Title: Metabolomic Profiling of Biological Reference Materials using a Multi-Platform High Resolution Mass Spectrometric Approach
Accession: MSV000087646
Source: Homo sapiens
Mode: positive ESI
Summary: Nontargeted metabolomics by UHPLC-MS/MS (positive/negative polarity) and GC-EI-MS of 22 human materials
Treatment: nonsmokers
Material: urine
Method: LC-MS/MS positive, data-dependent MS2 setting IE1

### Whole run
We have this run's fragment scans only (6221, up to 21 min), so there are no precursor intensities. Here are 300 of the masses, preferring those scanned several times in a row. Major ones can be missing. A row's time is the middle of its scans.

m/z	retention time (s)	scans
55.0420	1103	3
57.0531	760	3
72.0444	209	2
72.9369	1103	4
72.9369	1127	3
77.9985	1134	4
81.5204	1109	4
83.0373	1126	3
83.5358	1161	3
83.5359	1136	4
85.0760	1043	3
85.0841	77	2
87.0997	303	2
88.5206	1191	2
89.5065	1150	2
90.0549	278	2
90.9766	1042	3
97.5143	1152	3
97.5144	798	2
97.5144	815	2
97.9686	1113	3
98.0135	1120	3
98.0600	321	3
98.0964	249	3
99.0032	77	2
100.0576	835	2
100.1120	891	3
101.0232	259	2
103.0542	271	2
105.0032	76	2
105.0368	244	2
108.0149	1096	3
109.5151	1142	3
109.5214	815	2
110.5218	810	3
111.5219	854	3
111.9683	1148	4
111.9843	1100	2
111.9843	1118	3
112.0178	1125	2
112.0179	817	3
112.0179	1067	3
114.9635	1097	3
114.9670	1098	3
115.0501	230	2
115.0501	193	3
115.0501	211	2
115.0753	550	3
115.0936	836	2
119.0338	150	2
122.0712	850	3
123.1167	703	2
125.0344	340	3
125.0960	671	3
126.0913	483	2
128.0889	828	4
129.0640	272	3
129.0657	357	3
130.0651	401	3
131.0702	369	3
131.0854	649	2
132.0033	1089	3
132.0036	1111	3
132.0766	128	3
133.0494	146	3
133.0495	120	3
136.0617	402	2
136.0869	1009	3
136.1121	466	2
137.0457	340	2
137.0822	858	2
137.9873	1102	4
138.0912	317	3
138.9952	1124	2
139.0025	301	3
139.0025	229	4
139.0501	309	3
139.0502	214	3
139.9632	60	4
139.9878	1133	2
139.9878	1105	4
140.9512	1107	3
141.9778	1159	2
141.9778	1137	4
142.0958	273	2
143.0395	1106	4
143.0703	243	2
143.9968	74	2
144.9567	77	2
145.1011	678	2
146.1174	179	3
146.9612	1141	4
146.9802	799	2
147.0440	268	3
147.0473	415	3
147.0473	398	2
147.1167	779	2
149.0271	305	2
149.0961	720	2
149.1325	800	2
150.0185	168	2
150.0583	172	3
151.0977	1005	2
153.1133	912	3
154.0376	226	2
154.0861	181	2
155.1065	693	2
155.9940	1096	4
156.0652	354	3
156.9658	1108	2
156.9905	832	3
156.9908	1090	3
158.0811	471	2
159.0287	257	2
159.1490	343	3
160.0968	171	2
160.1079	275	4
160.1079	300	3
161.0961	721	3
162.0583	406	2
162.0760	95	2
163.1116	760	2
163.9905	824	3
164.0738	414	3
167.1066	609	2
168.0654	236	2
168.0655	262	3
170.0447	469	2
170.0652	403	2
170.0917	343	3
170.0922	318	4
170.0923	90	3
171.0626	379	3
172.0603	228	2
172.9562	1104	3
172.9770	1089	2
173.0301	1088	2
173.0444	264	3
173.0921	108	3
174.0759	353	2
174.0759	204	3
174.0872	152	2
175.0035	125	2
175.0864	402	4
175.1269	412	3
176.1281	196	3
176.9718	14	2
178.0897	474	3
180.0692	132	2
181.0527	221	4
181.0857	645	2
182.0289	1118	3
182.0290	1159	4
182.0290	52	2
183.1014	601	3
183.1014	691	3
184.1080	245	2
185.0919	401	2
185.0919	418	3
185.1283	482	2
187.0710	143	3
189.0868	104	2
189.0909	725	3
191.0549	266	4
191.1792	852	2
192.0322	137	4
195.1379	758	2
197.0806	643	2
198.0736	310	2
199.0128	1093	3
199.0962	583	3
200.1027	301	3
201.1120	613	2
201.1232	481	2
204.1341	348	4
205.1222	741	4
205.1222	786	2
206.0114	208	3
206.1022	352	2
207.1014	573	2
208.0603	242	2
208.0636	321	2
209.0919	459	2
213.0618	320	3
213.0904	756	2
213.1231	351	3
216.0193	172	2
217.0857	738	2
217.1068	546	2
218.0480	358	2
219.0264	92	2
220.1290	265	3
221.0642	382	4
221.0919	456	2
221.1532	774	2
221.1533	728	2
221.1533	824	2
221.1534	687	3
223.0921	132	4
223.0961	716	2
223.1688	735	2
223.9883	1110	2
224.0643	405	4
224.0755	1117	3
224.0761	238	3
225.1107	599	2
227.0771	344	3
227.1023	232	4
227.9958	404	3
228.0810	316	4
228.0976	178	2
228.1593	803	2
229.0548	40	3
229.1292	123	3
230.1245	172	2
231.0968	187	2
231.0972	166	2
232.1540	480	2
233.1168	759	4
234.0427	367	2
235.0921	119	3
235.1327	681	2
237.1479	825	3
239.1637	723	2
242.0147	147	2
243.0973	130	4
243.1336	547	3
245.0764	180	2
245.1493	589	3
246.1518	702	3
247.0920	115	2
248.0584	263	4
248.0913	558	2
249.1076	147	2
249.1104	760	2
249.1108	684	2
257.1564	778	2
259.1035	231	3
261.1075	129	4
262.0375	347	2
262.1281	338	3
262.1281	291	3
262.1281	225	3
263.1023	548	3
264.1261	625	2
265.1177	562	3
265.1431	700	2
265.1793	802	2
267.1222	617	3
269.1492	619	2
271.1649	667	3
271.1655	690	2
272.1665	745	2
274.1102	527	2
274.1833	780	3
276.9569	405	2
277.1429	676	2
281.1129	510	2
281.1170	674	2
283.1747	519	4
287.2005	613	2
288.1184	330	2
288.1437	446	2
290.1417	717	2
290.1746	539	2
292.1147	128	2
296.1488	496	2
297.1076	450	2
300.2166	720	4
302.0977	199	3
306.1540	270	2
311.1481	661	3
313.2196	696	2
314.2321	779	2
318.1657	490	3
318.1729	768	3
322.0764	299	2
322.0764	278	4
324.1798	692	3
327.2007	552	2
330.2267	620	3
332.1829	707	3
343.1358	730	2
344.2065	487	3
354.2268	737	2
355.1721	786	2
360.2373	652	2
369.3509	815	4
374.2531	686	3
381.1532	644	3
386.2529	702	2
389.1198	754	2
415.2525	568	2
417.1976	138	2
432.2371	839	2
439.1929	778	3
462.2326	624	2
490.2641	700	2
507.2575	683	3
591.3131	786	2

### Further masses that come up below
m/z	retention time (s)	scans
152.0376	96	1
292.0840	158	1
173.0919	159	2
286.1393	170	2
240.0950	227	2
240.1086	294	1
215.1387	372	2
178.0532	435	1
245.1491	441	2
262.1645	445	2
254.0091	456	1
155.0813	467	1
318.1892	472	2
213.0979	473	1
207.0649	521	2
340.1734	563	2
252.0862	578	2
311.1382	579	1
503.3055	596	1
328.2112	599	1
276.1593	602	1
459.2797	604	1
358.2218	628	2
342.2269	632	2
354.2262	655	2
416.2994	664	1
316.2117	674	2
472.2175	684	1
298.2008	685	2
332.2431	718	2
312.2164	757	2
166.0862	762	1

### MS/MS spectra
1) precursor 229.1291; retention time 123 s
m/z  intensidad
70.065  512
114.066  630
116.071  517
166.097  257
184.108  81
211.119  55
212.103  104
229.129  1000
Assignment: N(delta)-(5-Methyl-4-oxo-2-imidazolin-2-yl)ornithine, C9H16N4O3, [M+H]+, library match (level 2). SMILES CC1N=C(NCCCC(N)C(=O)O)NC1=O The spectrum does not separate it from Cc1[nH]c(NCCCC(N)C(=O)O)nc1O. (Carboxylic acids and derivatives)

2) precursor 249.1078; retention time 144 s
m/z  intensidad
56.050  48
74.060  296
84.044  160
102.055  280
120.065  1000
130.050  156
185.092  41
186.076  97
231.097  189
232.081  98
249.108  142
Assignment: [M+H]+ of C9H16N2O6, probably gamma-glutamylthreonine, CC(O)C(NC(=O)CCC(N)C(=O)O)C(=O)O. (p = 0.77).
Possible structures for C9H16N2O6 [M+H]+ (probability):
  gamma-glutamylthreonine, CC(O)C(NC(=O)CCC(N)C(=O)O)C(=O)O 0.77
  other 0.23

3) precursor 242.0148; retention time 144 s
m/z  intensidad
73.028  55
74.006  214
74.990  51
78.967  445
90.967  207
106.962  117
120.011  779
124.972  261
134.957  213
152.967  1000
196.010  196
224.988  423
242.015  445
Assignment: [M+H]+ of C6H11NO5S2, probably 3-Mercaptolactate-cysteine disulfide, NC(CSSCC(O)C(=O)O)C(=O)O. (p = 0.75). Likely class: Carboxylic acids and derivatives.
Possible structures for C6H11NO5S2 [M+H]+ (probability):
  3-Mercaptolactate-cysteine disulfide, NC(CSSCC(O)C(=O)O)C(=O)O 0.75
  other 0.25

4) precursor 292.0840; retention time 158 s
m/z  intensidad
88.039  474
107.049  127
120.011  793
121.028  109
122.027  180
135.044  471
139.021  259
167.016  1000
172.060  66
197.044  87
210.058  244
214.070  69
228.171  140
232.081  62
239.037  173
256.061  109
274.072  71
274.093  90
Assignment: [M+H]+ of C11H17NO6S; best candidate, uncertain: Hawkinsin, NC(CSC1CC(O)C=CC1(O)CC(=O)O)C(=O)O. (p = 0.59).
Possible structures for C11H17NO6S [M+H]+ (probability):
  Hawkinsin, NC(CSC1CC(O)C=CC1(O)CC(=O)O)C(=O)O 0.59
  other 0.41

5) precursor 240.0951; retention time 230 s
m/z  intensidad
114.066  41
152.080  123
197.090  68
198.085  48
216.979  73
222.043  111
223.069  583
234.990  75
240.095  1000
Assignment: Best structure, with high confidence: Acetylcitrulline, CC(=O)NC(CCCNC(N)=O)C(=O)O (C8H15N3O4, [M+Na]+). (p = 0.95). Likely class: Carboxylic acids and derivatives.
Possible structures for C8H15N3O4 [M+Na]+ (probability):
  Acetylcitrulline, CC(=O)NC(CCCNC(N)=O)C(=O)O 0.95
  other 0.05

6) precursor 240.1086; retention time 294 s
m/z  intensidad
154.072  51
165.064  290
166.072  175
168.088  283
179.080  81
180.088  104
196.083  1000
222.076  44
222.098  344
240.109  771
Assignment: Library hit: Dihydrobiopterin; C9H13N5O3; [M+H]+; CC(O)C(O)C1=Nc2c([nH]c(N)nc2=O)NC1. Stereochemistry is not determined.

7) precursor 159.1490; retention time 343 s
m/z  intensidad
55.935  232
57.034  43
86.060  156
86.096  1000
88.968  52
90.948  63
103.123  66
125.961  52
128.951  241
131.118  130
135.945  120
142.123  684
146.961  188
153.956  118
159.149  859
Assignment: [M+H]+ of C8H18N2O, probably C3:0 Cadaverine, CCC(=O)NCCCCCN. (p = 0.84).
Possible structures for C8H18N2O [M+H]+ (probability):
  C3:0 Cadaverine, CCC(=O)NCCCCCN 0.84
  other 0.16

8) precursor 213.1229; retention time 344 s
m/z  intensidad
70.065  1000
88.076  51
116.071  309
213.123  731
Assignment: Tentatively Pro-Pro, O=C(O)C1CCCN1C(=O)C1CCCN1 or a related isomer (C10H16N2O3, [M+H]+). (p = 0.61) Likely class: Carboxylic acids and derivatives.

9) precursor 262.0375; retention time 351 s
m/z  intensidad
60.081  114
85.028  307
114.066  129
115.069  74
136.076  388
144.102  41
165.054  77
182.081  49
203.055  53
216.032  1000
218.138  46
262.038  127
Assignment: [M+H]+ of C9H11NO6S, probably tyrosine O-sulfate, NC(Cc1ccc(OS(=O)(=O)O)cc1)C(=O)O. (p = 0.74). Likely class: Carboxylic acids and derivatives.
Possible structures for C9H11NO6S [M+H]+ (probability):
  tyrosine O-sulfate, NC(Cc1ccc(OS(=O)(=O)O)cc1)C(=O)O 0.74
  N-sulfotyrosine, O=C(O)C(Cc1ccc(O)cc1)NS(=O)(=O)O 0.04
  other 0.22

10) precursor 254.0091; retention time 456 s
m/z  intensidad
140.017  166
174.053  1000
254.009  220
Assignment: [M+Na]+ of C8H9NO5S, probably Paracetamol sulfate, CC(=O)Nc1ccc(OS(=O)(=O)O)cc1. (p = 0.81). Likely class: Organic sulfuric acids and derivatives.
Possible structures for C8H9NO5S [M+Na]+ (probability):
  Paracetamol sulfate, CC(=O)Nc1ccc(OS(=O)(=O)O)cc1 0.81
  other 0.19

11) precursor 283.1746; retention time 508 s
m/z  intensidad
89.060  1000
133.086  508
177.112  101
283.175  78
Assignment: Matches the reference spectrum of Hexaethylene glycol. Formula C12H26O7, ion [M+H]+, structure OCCOCCOCCOCCOCCOCCO.

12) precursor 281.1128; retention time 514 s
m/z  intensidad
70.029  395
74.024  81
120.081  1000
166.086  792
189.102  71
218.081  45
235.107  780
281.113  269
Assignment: [M+H]+ of C13H16N2O5; best candidate, uncertain: beta-aspartyl-phenylalanine, NC(CC(=O)NC(Cc1ccccc1)C(=O)O)C(=O)O. (p = 0.62).
Possible structures for C13H16N2O5 [M+H]+ (probability):
  beta-aspartyl-phenylalanine, NC(CC(=O)NC(Cc1ccccc1)C(=O)O)C(=O)O 0.62
  Asp-Phe, NC(CC(=O)O)C(=O)NC(Cc1ccccc1)C(=O)O 0.05
  other 0.33

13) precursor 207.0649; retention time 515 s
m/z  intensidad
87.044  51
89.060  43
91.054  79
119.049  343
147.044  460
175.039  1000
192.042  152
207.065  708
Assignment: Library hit: Sinapic acid; C11H12O5; [M+H-H2O]+; COc1cc(C=CC(=O)O)cc(OC)c1O. No standard was run, so an isomer is possible.

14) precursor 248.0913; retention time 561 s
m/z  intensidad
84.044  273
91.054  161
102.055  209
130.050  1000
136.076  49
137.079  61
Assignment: Tentatively N-Phenylacetylglutamic acid, O=C(O)CCC(NC(=O)Cc1ccccc1)C(=O)O or a related isomer (C13H15NO5, [M+H-H2O]+). (p = 0.62). Likely class: Carboxylic acids and derivatives.
Possible structures for C13H15NO5 [M+H-H2O]+ (probability):
  N-Phenylacetylglutamic acid, O=C(O)CCC(NC(=O)Cc1ccccc1)C(=O)O 0.44
  other 0.56

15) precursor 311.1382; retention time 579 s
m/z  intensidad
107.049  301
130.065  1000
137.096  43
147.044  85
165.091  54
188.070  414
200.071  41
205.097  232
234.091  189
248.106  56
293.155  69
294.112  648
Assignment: Tentatively O=C(O)C(Cc1c[nH]c2ccccc12)NCc1ccc(O)cc1 or a related isomer (C18H18N2O3, [M+H]+). (p = 0.52).
Possible structures for C18H18N2O3 [M+H]+ (probability):
  O=C(O)C(Cc1c[nH]c2ccccc12)NCc1ccc(O)cc1 0.31
  other 0.69

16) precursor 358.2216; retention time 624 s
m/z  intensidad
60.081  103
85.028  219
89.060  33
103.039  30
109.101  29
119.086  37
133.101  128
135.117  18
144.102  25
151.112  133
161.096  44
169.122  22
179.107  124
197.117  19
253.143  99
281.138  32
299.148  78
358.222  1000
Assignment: [M+H]+ of CAR 11:2;O2, C18H31NO6 (rule-based lipid annotation).

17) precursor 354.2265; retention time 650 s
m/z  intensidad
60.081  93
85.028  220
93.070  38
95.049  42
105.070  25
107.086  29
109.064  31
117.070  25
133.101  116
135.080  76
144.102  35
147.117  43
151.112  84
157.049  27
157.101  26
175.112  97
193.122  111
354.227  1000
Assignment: Fragments are those of a acylcarnitine. Mass fits CAR 12:3;O, C19H31NO5, as [M+H]+.

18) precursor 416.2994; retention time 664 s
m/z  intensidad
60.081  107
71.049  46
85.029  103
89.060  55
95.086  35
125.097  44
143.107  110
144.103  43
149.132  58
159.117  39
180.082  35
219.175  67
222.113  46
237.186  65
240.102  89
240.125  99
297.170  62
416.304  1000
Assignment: Lipid: CAR 15:1;O2 (C22H41NO6, [M+H]+). Only the carbons, unsaturation and extra oxygens of the chain are known.

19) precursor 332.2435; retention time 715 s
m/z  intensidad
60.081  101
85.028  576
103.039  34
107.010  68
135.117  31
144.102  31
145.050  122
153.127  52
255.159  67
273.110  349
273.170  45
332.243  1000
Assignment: Lipid: CAR 10:0;O (C17H33NO5, [M+H]+). The places of the oxygens and of any double bond are not determined.

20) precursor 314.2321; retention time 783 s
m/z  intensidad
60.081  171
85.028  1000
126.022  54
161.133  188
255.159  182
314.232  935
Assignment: CAR 10:1, C17H31NO4, [M+H]+; acylcarnitine by its class-specific fragments.

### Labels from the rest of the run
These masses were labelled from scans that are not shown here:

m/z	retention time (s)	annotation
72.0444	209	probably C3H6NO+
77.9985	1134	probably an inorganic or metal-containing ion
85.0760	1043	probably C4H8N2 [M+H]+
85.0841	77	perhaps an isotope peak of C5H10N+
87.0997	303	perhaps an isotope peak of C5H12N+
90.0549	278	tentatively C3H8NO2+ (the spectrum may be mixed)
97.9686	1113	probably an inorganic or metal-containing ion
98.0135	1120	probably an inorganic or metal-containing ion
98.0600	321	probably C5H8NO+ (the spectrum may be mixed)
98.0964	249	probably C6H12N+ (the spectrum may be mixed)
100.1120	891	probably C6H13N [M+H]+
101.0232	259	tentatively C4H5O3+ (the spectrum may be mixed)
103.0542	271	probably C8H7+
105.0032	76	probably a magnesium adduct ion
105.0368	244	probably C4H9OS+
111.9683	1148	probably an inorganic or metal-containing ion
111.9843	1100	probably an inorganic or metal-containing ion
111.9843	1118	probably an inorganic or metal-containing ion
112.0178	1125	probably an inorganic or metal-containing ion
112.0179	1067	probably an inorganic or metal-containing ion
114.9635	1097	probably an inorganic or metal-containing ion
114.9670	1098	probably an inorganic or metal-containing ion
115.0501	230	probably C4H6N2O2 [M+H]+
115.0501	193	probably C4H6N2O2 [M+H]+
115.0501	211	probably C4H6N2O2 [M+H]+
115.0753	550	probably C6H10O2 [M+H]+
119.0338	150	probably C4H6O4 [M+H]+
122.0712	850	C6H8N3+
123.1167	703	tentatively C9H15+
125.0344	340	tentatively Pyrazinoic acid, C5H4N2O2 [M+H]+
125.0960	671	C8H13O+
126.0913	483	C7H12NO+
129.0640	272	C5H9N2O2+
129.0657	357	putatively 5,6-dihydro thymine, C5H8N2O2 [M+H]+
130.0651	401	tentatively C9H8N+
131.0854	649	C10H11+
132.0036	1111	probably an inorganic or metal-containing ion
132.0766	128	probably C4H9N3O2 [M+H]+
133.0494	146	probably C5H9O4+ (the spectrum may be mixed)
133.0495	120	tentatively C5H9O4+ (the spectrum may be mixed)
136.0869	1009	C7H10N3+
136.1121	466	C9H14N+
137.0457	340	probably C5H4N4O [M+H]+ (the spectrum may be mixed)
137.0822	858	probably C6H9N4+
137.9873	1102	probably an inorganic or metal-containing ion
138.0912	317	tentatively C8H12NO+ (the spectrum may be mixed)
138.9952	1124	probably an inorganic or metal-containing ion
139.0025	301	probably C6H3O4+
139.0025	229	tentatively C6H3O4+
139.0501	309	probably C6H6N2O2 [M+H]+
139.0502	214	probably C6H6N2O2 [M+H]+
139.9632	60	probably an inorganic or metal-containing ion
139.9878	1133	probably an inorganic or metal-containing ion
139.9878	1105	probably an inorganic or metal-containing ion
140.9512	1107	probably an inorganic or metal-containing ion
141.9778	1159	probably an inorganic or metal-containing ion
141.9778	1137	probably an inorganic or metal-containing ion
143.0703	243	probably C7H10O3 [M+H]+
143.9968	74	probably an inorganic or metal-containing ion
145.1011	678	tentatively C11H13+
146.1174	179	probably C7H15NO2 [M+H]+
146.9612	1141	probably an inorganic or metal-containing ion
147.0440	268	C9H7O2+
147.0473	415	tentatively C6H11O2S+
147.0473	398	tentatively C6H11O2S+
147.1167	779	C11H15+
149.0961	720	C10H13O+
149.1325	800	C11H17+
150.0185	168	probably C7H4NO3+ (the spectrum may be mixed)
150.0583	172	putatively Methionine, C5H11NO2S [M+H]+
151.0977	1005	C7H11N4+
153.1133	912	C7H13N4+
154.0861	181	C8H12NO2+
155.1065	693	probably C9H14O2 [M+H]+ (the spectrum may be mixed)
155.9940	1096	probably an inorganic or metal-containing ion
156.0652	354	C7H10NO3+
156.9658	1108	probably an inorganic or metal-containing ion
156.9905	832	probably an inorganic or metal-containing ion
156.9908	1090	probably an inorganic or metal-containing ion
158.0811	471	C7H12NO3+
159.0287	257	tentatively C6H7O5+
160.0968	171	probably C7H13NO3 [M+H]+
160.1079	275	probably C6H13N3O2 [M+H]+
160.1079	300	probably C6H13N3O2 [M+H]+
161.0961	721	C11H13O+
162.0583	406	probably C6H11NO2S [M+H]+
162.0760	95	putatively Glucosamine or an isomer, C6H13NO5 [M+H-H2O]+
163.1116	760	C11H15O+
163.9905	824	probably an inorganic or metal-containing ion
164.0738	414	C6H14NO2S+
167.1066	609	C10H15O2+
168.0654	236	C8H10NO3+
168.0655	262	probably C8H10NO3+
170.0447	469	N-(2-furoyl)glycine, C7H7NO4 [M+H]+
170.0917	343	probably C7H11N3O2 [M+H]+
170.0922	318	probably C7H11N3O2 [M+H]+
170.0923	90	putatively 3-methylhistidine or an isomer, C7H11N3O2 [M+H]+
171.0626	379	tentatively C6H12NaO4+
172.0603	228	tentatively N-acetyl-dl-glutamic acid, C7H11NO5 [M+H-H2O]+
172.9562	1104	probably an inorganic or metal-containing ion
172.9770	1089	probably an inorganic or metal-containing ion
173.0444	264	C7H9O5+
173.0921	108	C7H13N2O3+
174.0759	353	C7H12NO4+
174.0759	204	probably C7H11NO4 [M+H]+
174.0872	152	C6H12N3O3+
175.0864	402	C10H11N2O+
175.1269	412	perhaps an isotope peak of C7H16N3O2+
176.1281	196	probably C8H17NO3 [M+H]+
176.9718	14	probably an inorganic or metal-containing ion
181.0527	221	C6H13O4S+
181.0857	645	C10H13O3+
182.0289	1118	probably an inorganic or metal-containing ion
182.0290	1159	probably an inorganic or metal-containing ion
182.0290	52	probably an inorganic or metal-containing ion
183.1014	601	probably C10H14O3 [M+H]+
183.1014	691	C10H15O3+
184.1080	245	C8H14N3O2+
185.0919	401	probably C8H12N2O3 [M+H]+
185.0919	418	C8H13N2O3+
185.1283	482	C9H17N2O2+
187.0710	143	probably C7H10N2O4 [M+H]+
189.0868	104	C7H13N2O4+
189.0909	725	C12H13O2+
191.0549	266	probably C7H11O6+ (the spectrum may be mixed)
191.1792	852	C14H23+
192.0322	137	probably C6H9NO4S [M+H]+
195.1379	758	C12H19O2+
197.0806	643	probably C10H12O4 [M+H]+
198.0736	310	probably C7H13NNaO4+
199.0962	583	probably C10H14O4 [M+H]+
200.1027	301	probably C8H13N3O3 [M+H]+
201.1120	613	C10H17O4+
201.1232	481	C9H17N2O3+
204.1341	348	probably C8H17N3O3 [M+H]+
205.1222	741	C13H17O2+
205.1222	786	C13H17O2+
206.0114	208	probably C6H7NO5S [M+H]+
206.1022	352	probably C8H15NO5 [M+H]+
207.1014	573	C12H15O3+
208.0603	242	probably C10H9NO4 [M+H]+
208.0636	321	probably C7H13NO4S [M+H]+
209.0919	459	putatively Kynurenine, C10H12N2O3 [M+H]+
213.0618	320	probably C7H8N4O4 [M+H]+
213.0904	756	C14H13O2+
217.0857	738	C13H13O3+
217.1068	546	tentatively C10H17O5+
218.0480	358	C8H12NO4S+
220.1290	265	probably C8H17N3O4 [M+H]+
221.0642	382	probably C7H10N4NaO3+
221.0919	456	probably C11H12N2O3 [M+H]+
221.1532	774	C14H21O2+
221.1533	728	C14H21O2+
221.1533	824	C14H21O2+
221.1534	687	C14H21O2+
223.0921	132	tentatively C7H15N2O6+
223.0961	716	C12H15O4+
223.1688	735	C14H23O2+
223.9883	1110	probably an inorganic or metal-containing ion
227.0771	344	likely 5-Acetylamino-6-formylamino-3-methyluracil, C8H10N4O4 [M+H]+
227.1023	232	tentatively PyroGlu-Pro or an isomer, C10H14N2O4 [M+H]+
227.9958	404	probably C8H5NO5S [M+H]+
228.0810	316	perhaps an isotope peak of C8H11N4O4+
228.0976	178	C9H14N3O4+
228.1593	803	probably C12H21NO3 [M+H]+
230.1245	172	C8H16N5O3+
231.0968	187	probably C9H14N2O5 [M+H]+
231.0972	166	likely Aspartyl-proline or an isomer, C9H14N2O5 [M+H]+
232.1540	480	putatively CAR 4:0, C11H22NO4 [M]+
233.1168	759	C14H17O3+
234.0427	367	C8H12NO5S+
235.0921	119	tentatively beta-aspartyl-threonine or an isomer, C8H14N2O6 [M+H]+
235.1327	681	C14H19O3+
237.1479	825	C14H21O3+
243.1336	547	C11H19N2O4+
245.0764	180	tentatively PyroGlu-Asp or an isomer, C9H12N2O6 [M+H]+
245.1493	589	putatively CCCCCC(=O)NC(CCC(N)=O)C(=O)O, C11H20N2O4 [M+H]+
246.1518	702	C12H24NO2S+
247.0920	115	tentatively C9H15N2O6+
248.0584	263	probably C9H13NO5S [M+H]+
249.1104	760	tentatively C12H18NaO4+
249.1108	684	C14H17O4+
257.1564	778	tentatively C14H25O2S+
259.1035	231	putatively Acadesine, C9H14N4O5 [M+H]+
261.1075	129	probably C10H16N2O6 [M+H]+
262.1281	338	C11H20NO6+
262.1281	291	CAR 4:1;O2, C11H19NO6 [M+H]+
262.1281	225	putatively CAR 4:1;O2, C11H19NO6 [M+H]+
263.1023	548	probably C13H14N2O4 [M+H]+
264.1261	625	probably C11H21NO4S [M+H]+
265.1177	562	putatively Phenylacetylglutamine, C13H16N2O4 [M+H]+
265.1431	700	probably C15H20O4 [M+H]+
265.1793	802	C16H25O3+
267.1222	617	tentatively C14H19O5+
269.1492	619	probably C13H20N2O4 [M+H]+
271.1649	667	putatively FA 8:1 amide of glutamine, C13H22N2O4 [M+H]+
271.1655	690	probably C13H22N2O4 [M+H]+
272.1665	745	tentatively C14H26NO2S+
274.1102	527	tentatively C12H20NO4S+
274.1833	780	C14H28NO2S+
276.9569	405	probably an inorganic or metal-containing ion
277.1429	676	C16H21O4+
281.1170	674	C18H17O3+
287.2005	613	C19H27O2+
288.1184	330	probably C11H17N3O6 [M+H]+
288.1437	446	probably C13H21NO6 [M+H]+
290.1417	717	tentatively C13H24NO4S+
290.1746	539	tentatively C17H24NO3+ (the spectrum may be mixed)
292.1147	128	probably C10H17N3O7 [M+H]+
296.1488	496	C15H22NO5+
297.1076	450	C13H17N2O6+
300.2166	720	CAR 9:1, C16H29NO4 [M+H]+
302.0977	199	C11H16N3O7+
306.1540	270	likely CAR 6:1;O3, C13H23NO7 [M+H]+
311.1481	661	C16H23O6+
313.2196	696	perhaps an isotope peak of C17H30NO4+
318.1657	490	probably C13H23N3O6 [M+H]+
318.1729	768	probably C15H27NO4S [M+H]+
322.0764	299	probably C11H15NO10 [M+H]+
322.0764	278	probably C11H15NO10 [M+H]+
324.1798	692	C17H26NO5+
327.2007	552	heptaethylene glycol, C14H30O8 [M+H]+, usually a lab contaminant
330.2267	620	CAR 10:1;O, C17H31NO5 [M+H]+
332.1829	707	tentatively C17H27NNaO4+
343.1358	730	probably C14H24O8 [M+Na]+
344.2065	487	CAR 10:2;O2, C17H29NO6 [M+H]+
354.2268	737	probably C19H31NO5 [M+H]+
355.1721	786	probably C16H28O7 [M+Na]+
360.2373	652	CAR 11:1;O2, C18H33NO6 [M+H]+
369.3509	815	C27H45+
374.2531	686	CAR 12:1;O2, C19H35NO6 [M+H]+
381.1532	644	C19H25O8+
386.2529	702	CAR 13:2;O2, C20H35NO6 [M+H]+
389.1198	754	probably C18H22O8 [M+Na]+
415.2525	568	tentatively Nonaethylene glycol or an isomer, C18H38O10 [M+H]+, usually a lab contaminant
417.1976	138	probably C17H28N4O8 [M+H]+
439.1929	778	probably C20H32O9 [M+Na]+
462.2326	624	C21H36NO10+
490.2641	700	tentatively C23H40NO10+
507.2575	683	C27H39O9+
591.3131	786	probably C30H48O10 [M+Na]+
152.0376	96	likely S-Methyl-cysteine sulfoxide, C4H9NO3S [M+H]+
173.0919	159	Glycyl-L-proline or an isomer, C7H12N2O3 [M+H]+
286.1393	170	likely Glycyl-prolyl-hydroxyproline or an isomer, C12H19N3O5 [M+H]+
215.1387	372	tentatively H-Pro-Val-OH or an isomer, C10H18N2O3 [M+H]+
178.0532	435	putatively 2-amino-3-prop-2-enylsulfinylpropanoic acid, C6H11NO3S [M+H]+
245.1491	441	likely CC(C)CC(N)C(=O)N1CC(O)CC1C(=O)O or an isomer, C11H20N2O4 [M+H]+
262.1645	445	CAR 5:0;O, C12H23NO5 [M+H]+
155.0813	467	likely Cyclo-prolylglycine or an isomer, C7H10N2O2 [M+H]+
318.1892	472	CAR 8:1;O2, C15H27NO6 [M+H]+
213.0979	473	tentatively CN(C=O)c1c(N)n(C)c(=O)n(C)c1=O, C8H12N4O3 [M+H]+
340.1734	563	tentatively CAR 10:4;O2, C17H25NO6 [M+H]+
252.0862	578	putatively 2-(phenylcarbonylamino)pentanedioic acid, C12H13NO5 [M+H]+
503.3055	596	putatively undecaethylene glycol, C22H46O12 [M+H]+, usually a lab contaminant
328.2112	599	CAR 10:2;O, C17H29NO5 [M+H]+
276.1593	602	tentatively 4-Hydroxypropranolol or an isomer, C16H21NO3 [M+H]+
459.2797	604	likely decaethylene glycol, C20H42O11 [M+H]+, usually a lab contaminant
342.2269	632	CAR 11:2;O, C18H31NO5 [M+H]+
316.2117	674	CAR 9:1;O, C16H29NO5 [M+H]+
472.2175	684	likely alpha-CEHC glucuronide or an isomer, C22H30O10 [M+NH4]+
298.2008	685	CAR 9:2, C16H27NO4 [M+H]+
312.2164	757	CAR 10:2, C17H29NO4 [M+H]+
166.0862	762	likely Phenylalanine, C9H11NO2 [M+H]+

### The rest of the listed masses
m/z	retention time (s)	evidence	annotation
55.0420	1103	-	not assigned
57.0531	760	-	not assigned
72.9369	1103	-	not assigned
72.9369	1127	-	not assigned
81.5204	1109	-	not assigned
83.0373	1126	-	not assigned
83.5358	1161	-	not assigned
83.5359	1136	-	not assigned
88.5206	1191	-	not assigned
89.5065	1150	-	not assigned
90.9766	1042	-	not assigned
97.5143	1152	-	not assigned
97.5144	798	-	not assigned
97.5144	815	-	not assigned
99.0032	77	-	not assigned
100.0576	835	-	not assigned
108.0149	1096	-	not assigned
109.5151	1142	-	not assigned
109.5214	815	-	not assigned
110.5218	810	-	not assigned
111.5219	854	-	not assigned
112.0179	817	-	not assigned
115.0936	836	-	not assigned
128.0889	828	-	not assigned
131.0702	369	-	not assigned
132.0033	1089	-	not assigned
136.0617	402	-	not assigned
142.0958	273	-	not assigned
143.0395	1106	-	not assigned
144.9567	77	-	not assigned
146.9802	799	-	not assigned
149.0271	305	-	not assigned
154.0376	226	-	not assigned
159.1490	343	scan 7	likely C3:0 Cadaverine, C8H18N2O [M+H]+
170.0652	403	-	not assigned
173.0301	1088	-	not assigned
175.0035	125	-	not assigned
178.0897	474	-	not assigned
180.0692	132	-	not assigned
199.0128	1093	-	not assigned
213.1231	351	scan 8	tentatively Pro-Pro or an isomer, C10H16N2O3 [M+H]+
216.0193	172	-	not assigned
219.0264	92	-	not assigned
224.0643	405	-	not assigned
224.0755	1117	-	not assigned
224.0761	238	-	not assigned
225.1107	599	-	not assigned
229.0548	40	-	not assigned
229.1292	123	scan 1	putatively N(delta)-(5-Methyl-4-oxo-2-imidazolin-2-yl)ornithine or an isomer, C9H16N4O3 [M+H]+
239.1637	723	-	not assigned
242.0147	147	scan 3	likely 3-Mercaptolactate-cysteine disulfide, C6H11NO5S2 [M+H]+
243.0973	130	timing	probably [M+H-H2O]+ of the molecule that gives 261.1075 (C10H16N2O6)
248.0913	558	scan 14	tentatively N-Phenylacetylglutamic acid or an isomer, C13H15NO5 [M+H-H2O]+
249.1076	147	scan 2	likely gamma-glutamylthreonine, C9H16N2O6 [M+H]+
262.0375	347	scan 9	likely tyrosine O-sulfate, C9H11NO6S [M+H]+
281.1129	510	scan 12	tentatively beta-aspartyl-phenylalanine, C13H16N2O5 [M+H]+
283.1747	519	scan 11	putatively Hexaethylene glycol, C12H26O7 [M+H]+, usually a lab contaminant
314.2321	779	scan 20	CAR 10:1, C17H31NO4 [M+H]+
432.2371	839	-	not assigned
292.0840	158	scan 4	tentatively Hawkinsin, C11H17NO6S [M+H]+
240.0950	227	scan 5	Acetylcitrulline, C8H15N3O4 [M+Na]+
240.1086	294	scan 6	putatively Dihydrobiopterin, C9H13N5O3 [M+H]+
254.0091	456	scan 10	likely Paracetamol sulfate, C8H9NO5S [M+Na]+
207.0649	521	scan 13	putatively Sinapic acid, C11H12O5 [M+H-H2O]+
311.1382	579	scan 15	tentatively O=C(O)C(Cc1c[nH]c2ccccc12)NCc1ccc(O)cc1 or an isomer, C18H18N2O3 [M+H]+
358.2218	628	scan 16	CAR 11:2;O2, C18H31NO6 [M+H]+
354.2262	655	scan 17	CAR 12:3;O, C19H31NO5 [M+H]+
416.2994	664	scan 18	CAR 15:1;O2, C22H41NO6 [M+H]+
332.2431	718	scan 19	CAR 10:0;O, C17H33NO5 [M+H]+

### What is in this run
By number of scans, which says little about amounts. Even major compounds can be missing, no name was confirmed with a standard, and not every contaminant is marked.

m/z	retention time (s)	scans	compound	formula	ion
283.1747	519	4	putatively Hexaethylene glycol, usually a lab contaminant	C12H26O7	[M+H]+
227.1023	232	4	tentatively PyroGlu-Pro or an isomer	C10H14N2O4	[M+H]+
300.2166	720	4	CAR 9:1	C16H29NO4	[M+H]+
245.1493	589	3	putatively CCCCCC(=O)NC(CCC(N)=O)C(=O)O	C11H20N2O4	[M+H]+
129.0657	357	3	putatively 5,6-dihydro thymine	C5H8N2O2	[M+H]+
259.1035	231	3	putatively Acadesine	C9H14N4O5	[M+H]+
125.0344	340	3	tentatively Pyrazinoic acid	C5H4N2O2	[M+H]+
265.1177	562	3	putatively Phenylacetylglutamine	C13H16N2O4	[M+H]+
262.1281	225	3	putatively CAR 4:1;O2	C11H19NO6	[M+H]+
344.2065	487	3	CAR 10:2;O2	C17H29NO6	[M+H]+
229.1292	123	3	putatively N(delta)-(5-Methyl-4-oxo-2-imidazolin-2-yl)ornithine or an isomer	C9H16N4O3	[M+H]+
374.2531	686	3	CAR 12:1;O2	C19H35NO6	[M+H]+
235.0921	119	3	tentatively beta-aspartyl-threonine or an isomer	C8H14N2O6	[M+H]+
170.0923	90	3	putatively 3-methylhistidine or an isomer	C7H11N3O2	[M+H]+
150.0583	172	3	putatively Methionine	C5H11NO2S	[M+H]+
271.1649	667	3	putatively FA 8:1 amide of glutamine	C13H22N2O4	[M+H]+
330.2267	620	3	CAR 10:1;O	C17H31NO5	[M+H]+
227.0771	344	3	likely 5-Acetylamino-6-formylamino-3-methyluracil	C8H10N4O4	[M+H]+
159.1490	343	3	likely C3:0 Cadaverine	C8H18N2O	[M+H]+
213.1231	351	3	tentatively Pro-Pro or an isomer	C10H16N2O3	[M+H]+
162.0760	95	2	putatively Glucosamine or an isomer	C6H13NO5	[M+H-H2O]+
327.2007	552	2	heptaethylene glycol, usually a lab contaminant	C14H30O8	[M+H]+
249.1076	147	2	likely gamma-glutamylthreonine	C9H16N2O6	[M+H]+
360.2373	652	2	CAR 11:1;O2	C18H33NO6	[M+H]+
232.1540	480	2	putatively CAR 4:0	C11H22NO4	[M]+
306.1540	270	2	likely CAR 6:1;O3	C13H23NO7	[M+H]+
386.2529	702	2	CAR 13:2;O2	C20H35NO6	[M+H]+
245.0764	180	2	tentatively PyroGlu-Asp or an isomer	C9H12N2O6	[M+H]+
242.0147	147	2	likely 3-Mercaptolactate-cysteine disulfide	C6H11NO5S2	[M+H]+
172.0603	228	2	tentatively N-acetyl-dl-glutamic acid	C7H11NO5	[M+H-H2O]+
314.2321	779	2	CAR 10:1	C17H31NO4	[M+H]+
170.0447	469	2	N-(2-furoyl)glycine	C7H7NO4	[M+H]+
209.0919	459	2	putatively Kynurenine	C10H12N2O3	[M+H]+
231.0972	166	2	likely Aspartyl-proline or an isomer	C9H14N2O5	[M+H]+
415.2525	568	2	tentatively Nonaethylene glycol or an isomer, usually a lab contaminant	C18H38O10	[M+H]+
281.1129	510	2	tentatively beta-aspartyl-phenylalanine	C13H16N2O5	[M+H]+
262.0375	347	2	likely tyrosine O-sulfate	C9H11NO6S	[M+H]+
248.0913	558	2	tentatively N-Phenylacetylglutamic acid or an isomer	C13H15NO5	[M+H-H2O]+
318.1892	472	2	CAR 8:1;O2	C15H27NO6	[M+H]+
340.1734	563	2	tentatively CAR 10:4;O2	C17H25NO6	[M+H]+
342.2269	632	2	CAR 11:2;O	C18H31NO5	[M+H]+
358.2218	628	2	CAR 11:2;O2	C18H31NO6	[M+H]+
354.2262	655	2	CAR 12:3;O	C19H31NO5	[M+H]+
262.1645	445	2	CAR 5:0;O	C12H23NO5	[M+H]+
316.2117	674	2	CAR 9:1;O	C16H29NO5	[M+H]+
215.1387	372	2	tentatively H-Pro-Val-OH or an isomer	C10H18N2O3	[M+H]+
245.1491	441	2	likely CC(C)CC(N)C(=O)N1CC(O)CC1C(=O)O or an isomer	C11H20N2O4	[M+H]+
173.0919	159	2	Glycyl-L-proline or an isomer	C7H12N2O3	[M+H]+
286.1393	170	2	likely Glycyl-prolyl-hydroxyproline or an isomer	C12H19N3O5	[M+H]+
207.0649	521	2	putatively Sinapic acid	C11H12O5	[M+H-H2O]+
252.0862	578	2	putatively 2-(phenylcarbonylamino)pentanedioic acid	C12H13NO5	[M+H]+
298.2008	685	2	CAR 9:2	C16H27NO4	[M+H]+
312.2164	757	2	CAR 10:2	C17H29NO4	[M+H]+
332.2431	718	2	CAR 10:0;O	C17H33NO5	[M+H]+
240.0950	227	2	Acetylcitrulline	C8H15N3O4	[M+Na]+
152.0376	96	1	likely S-Methyl-cysteine sulfoxide	C4H9NO3S	[M+H]+
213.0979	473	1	tentatively CN(C=O)c1c(N)n(C)c(=O)n(C)c1=O	C8H12N4O3	[M+H]+
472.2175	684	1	likely alpha-CEHC glucuronide or an isomer	C22H30O10	[M+NH4]+
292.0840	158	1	tentatively Hawkinsin	C11H17NO6S	[M+H]+
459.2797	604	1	likely decaethylene glycol, usually a lab contaminant	C20H42O11	[M+H]+
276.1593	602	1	tentatively 4-Hydroxypropranolol or an isomer	C16H21NO3	[M+H]+
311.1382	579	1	tentatively O=C(O)C(Cc1c[nH]c2ccccc12)NCc1ccc(O)cc1 or an isomer	C18H18N2O3	[M+H]+
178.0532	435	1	putatively 2-amino-3-prop-2-enylsulfinylpropanoic acid	C6H11NO3S	[M+H]+
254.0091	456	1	likely Paracetamol sulfate	C8H9NO5S	[M+Na]+
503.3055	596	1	putatively undecaethylene glycol, usually a lab contaminant	C22H46O12	[M+H]+
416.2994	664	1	CAR 15:1;O2	C22H41NO6	[M+H]+
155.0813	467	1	likely Cyclo-prolylglycine or an isomer	C7H10N2O2	[M+H]+
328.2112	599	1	CAR 10:2;O	C17H29NO5	[M+H]+
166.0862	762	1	likely Phenylalanine	C9H11NO2	[M+H]+
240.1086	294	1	putatively Dihydrobiopterin	C9H13N5O3	[M+H]+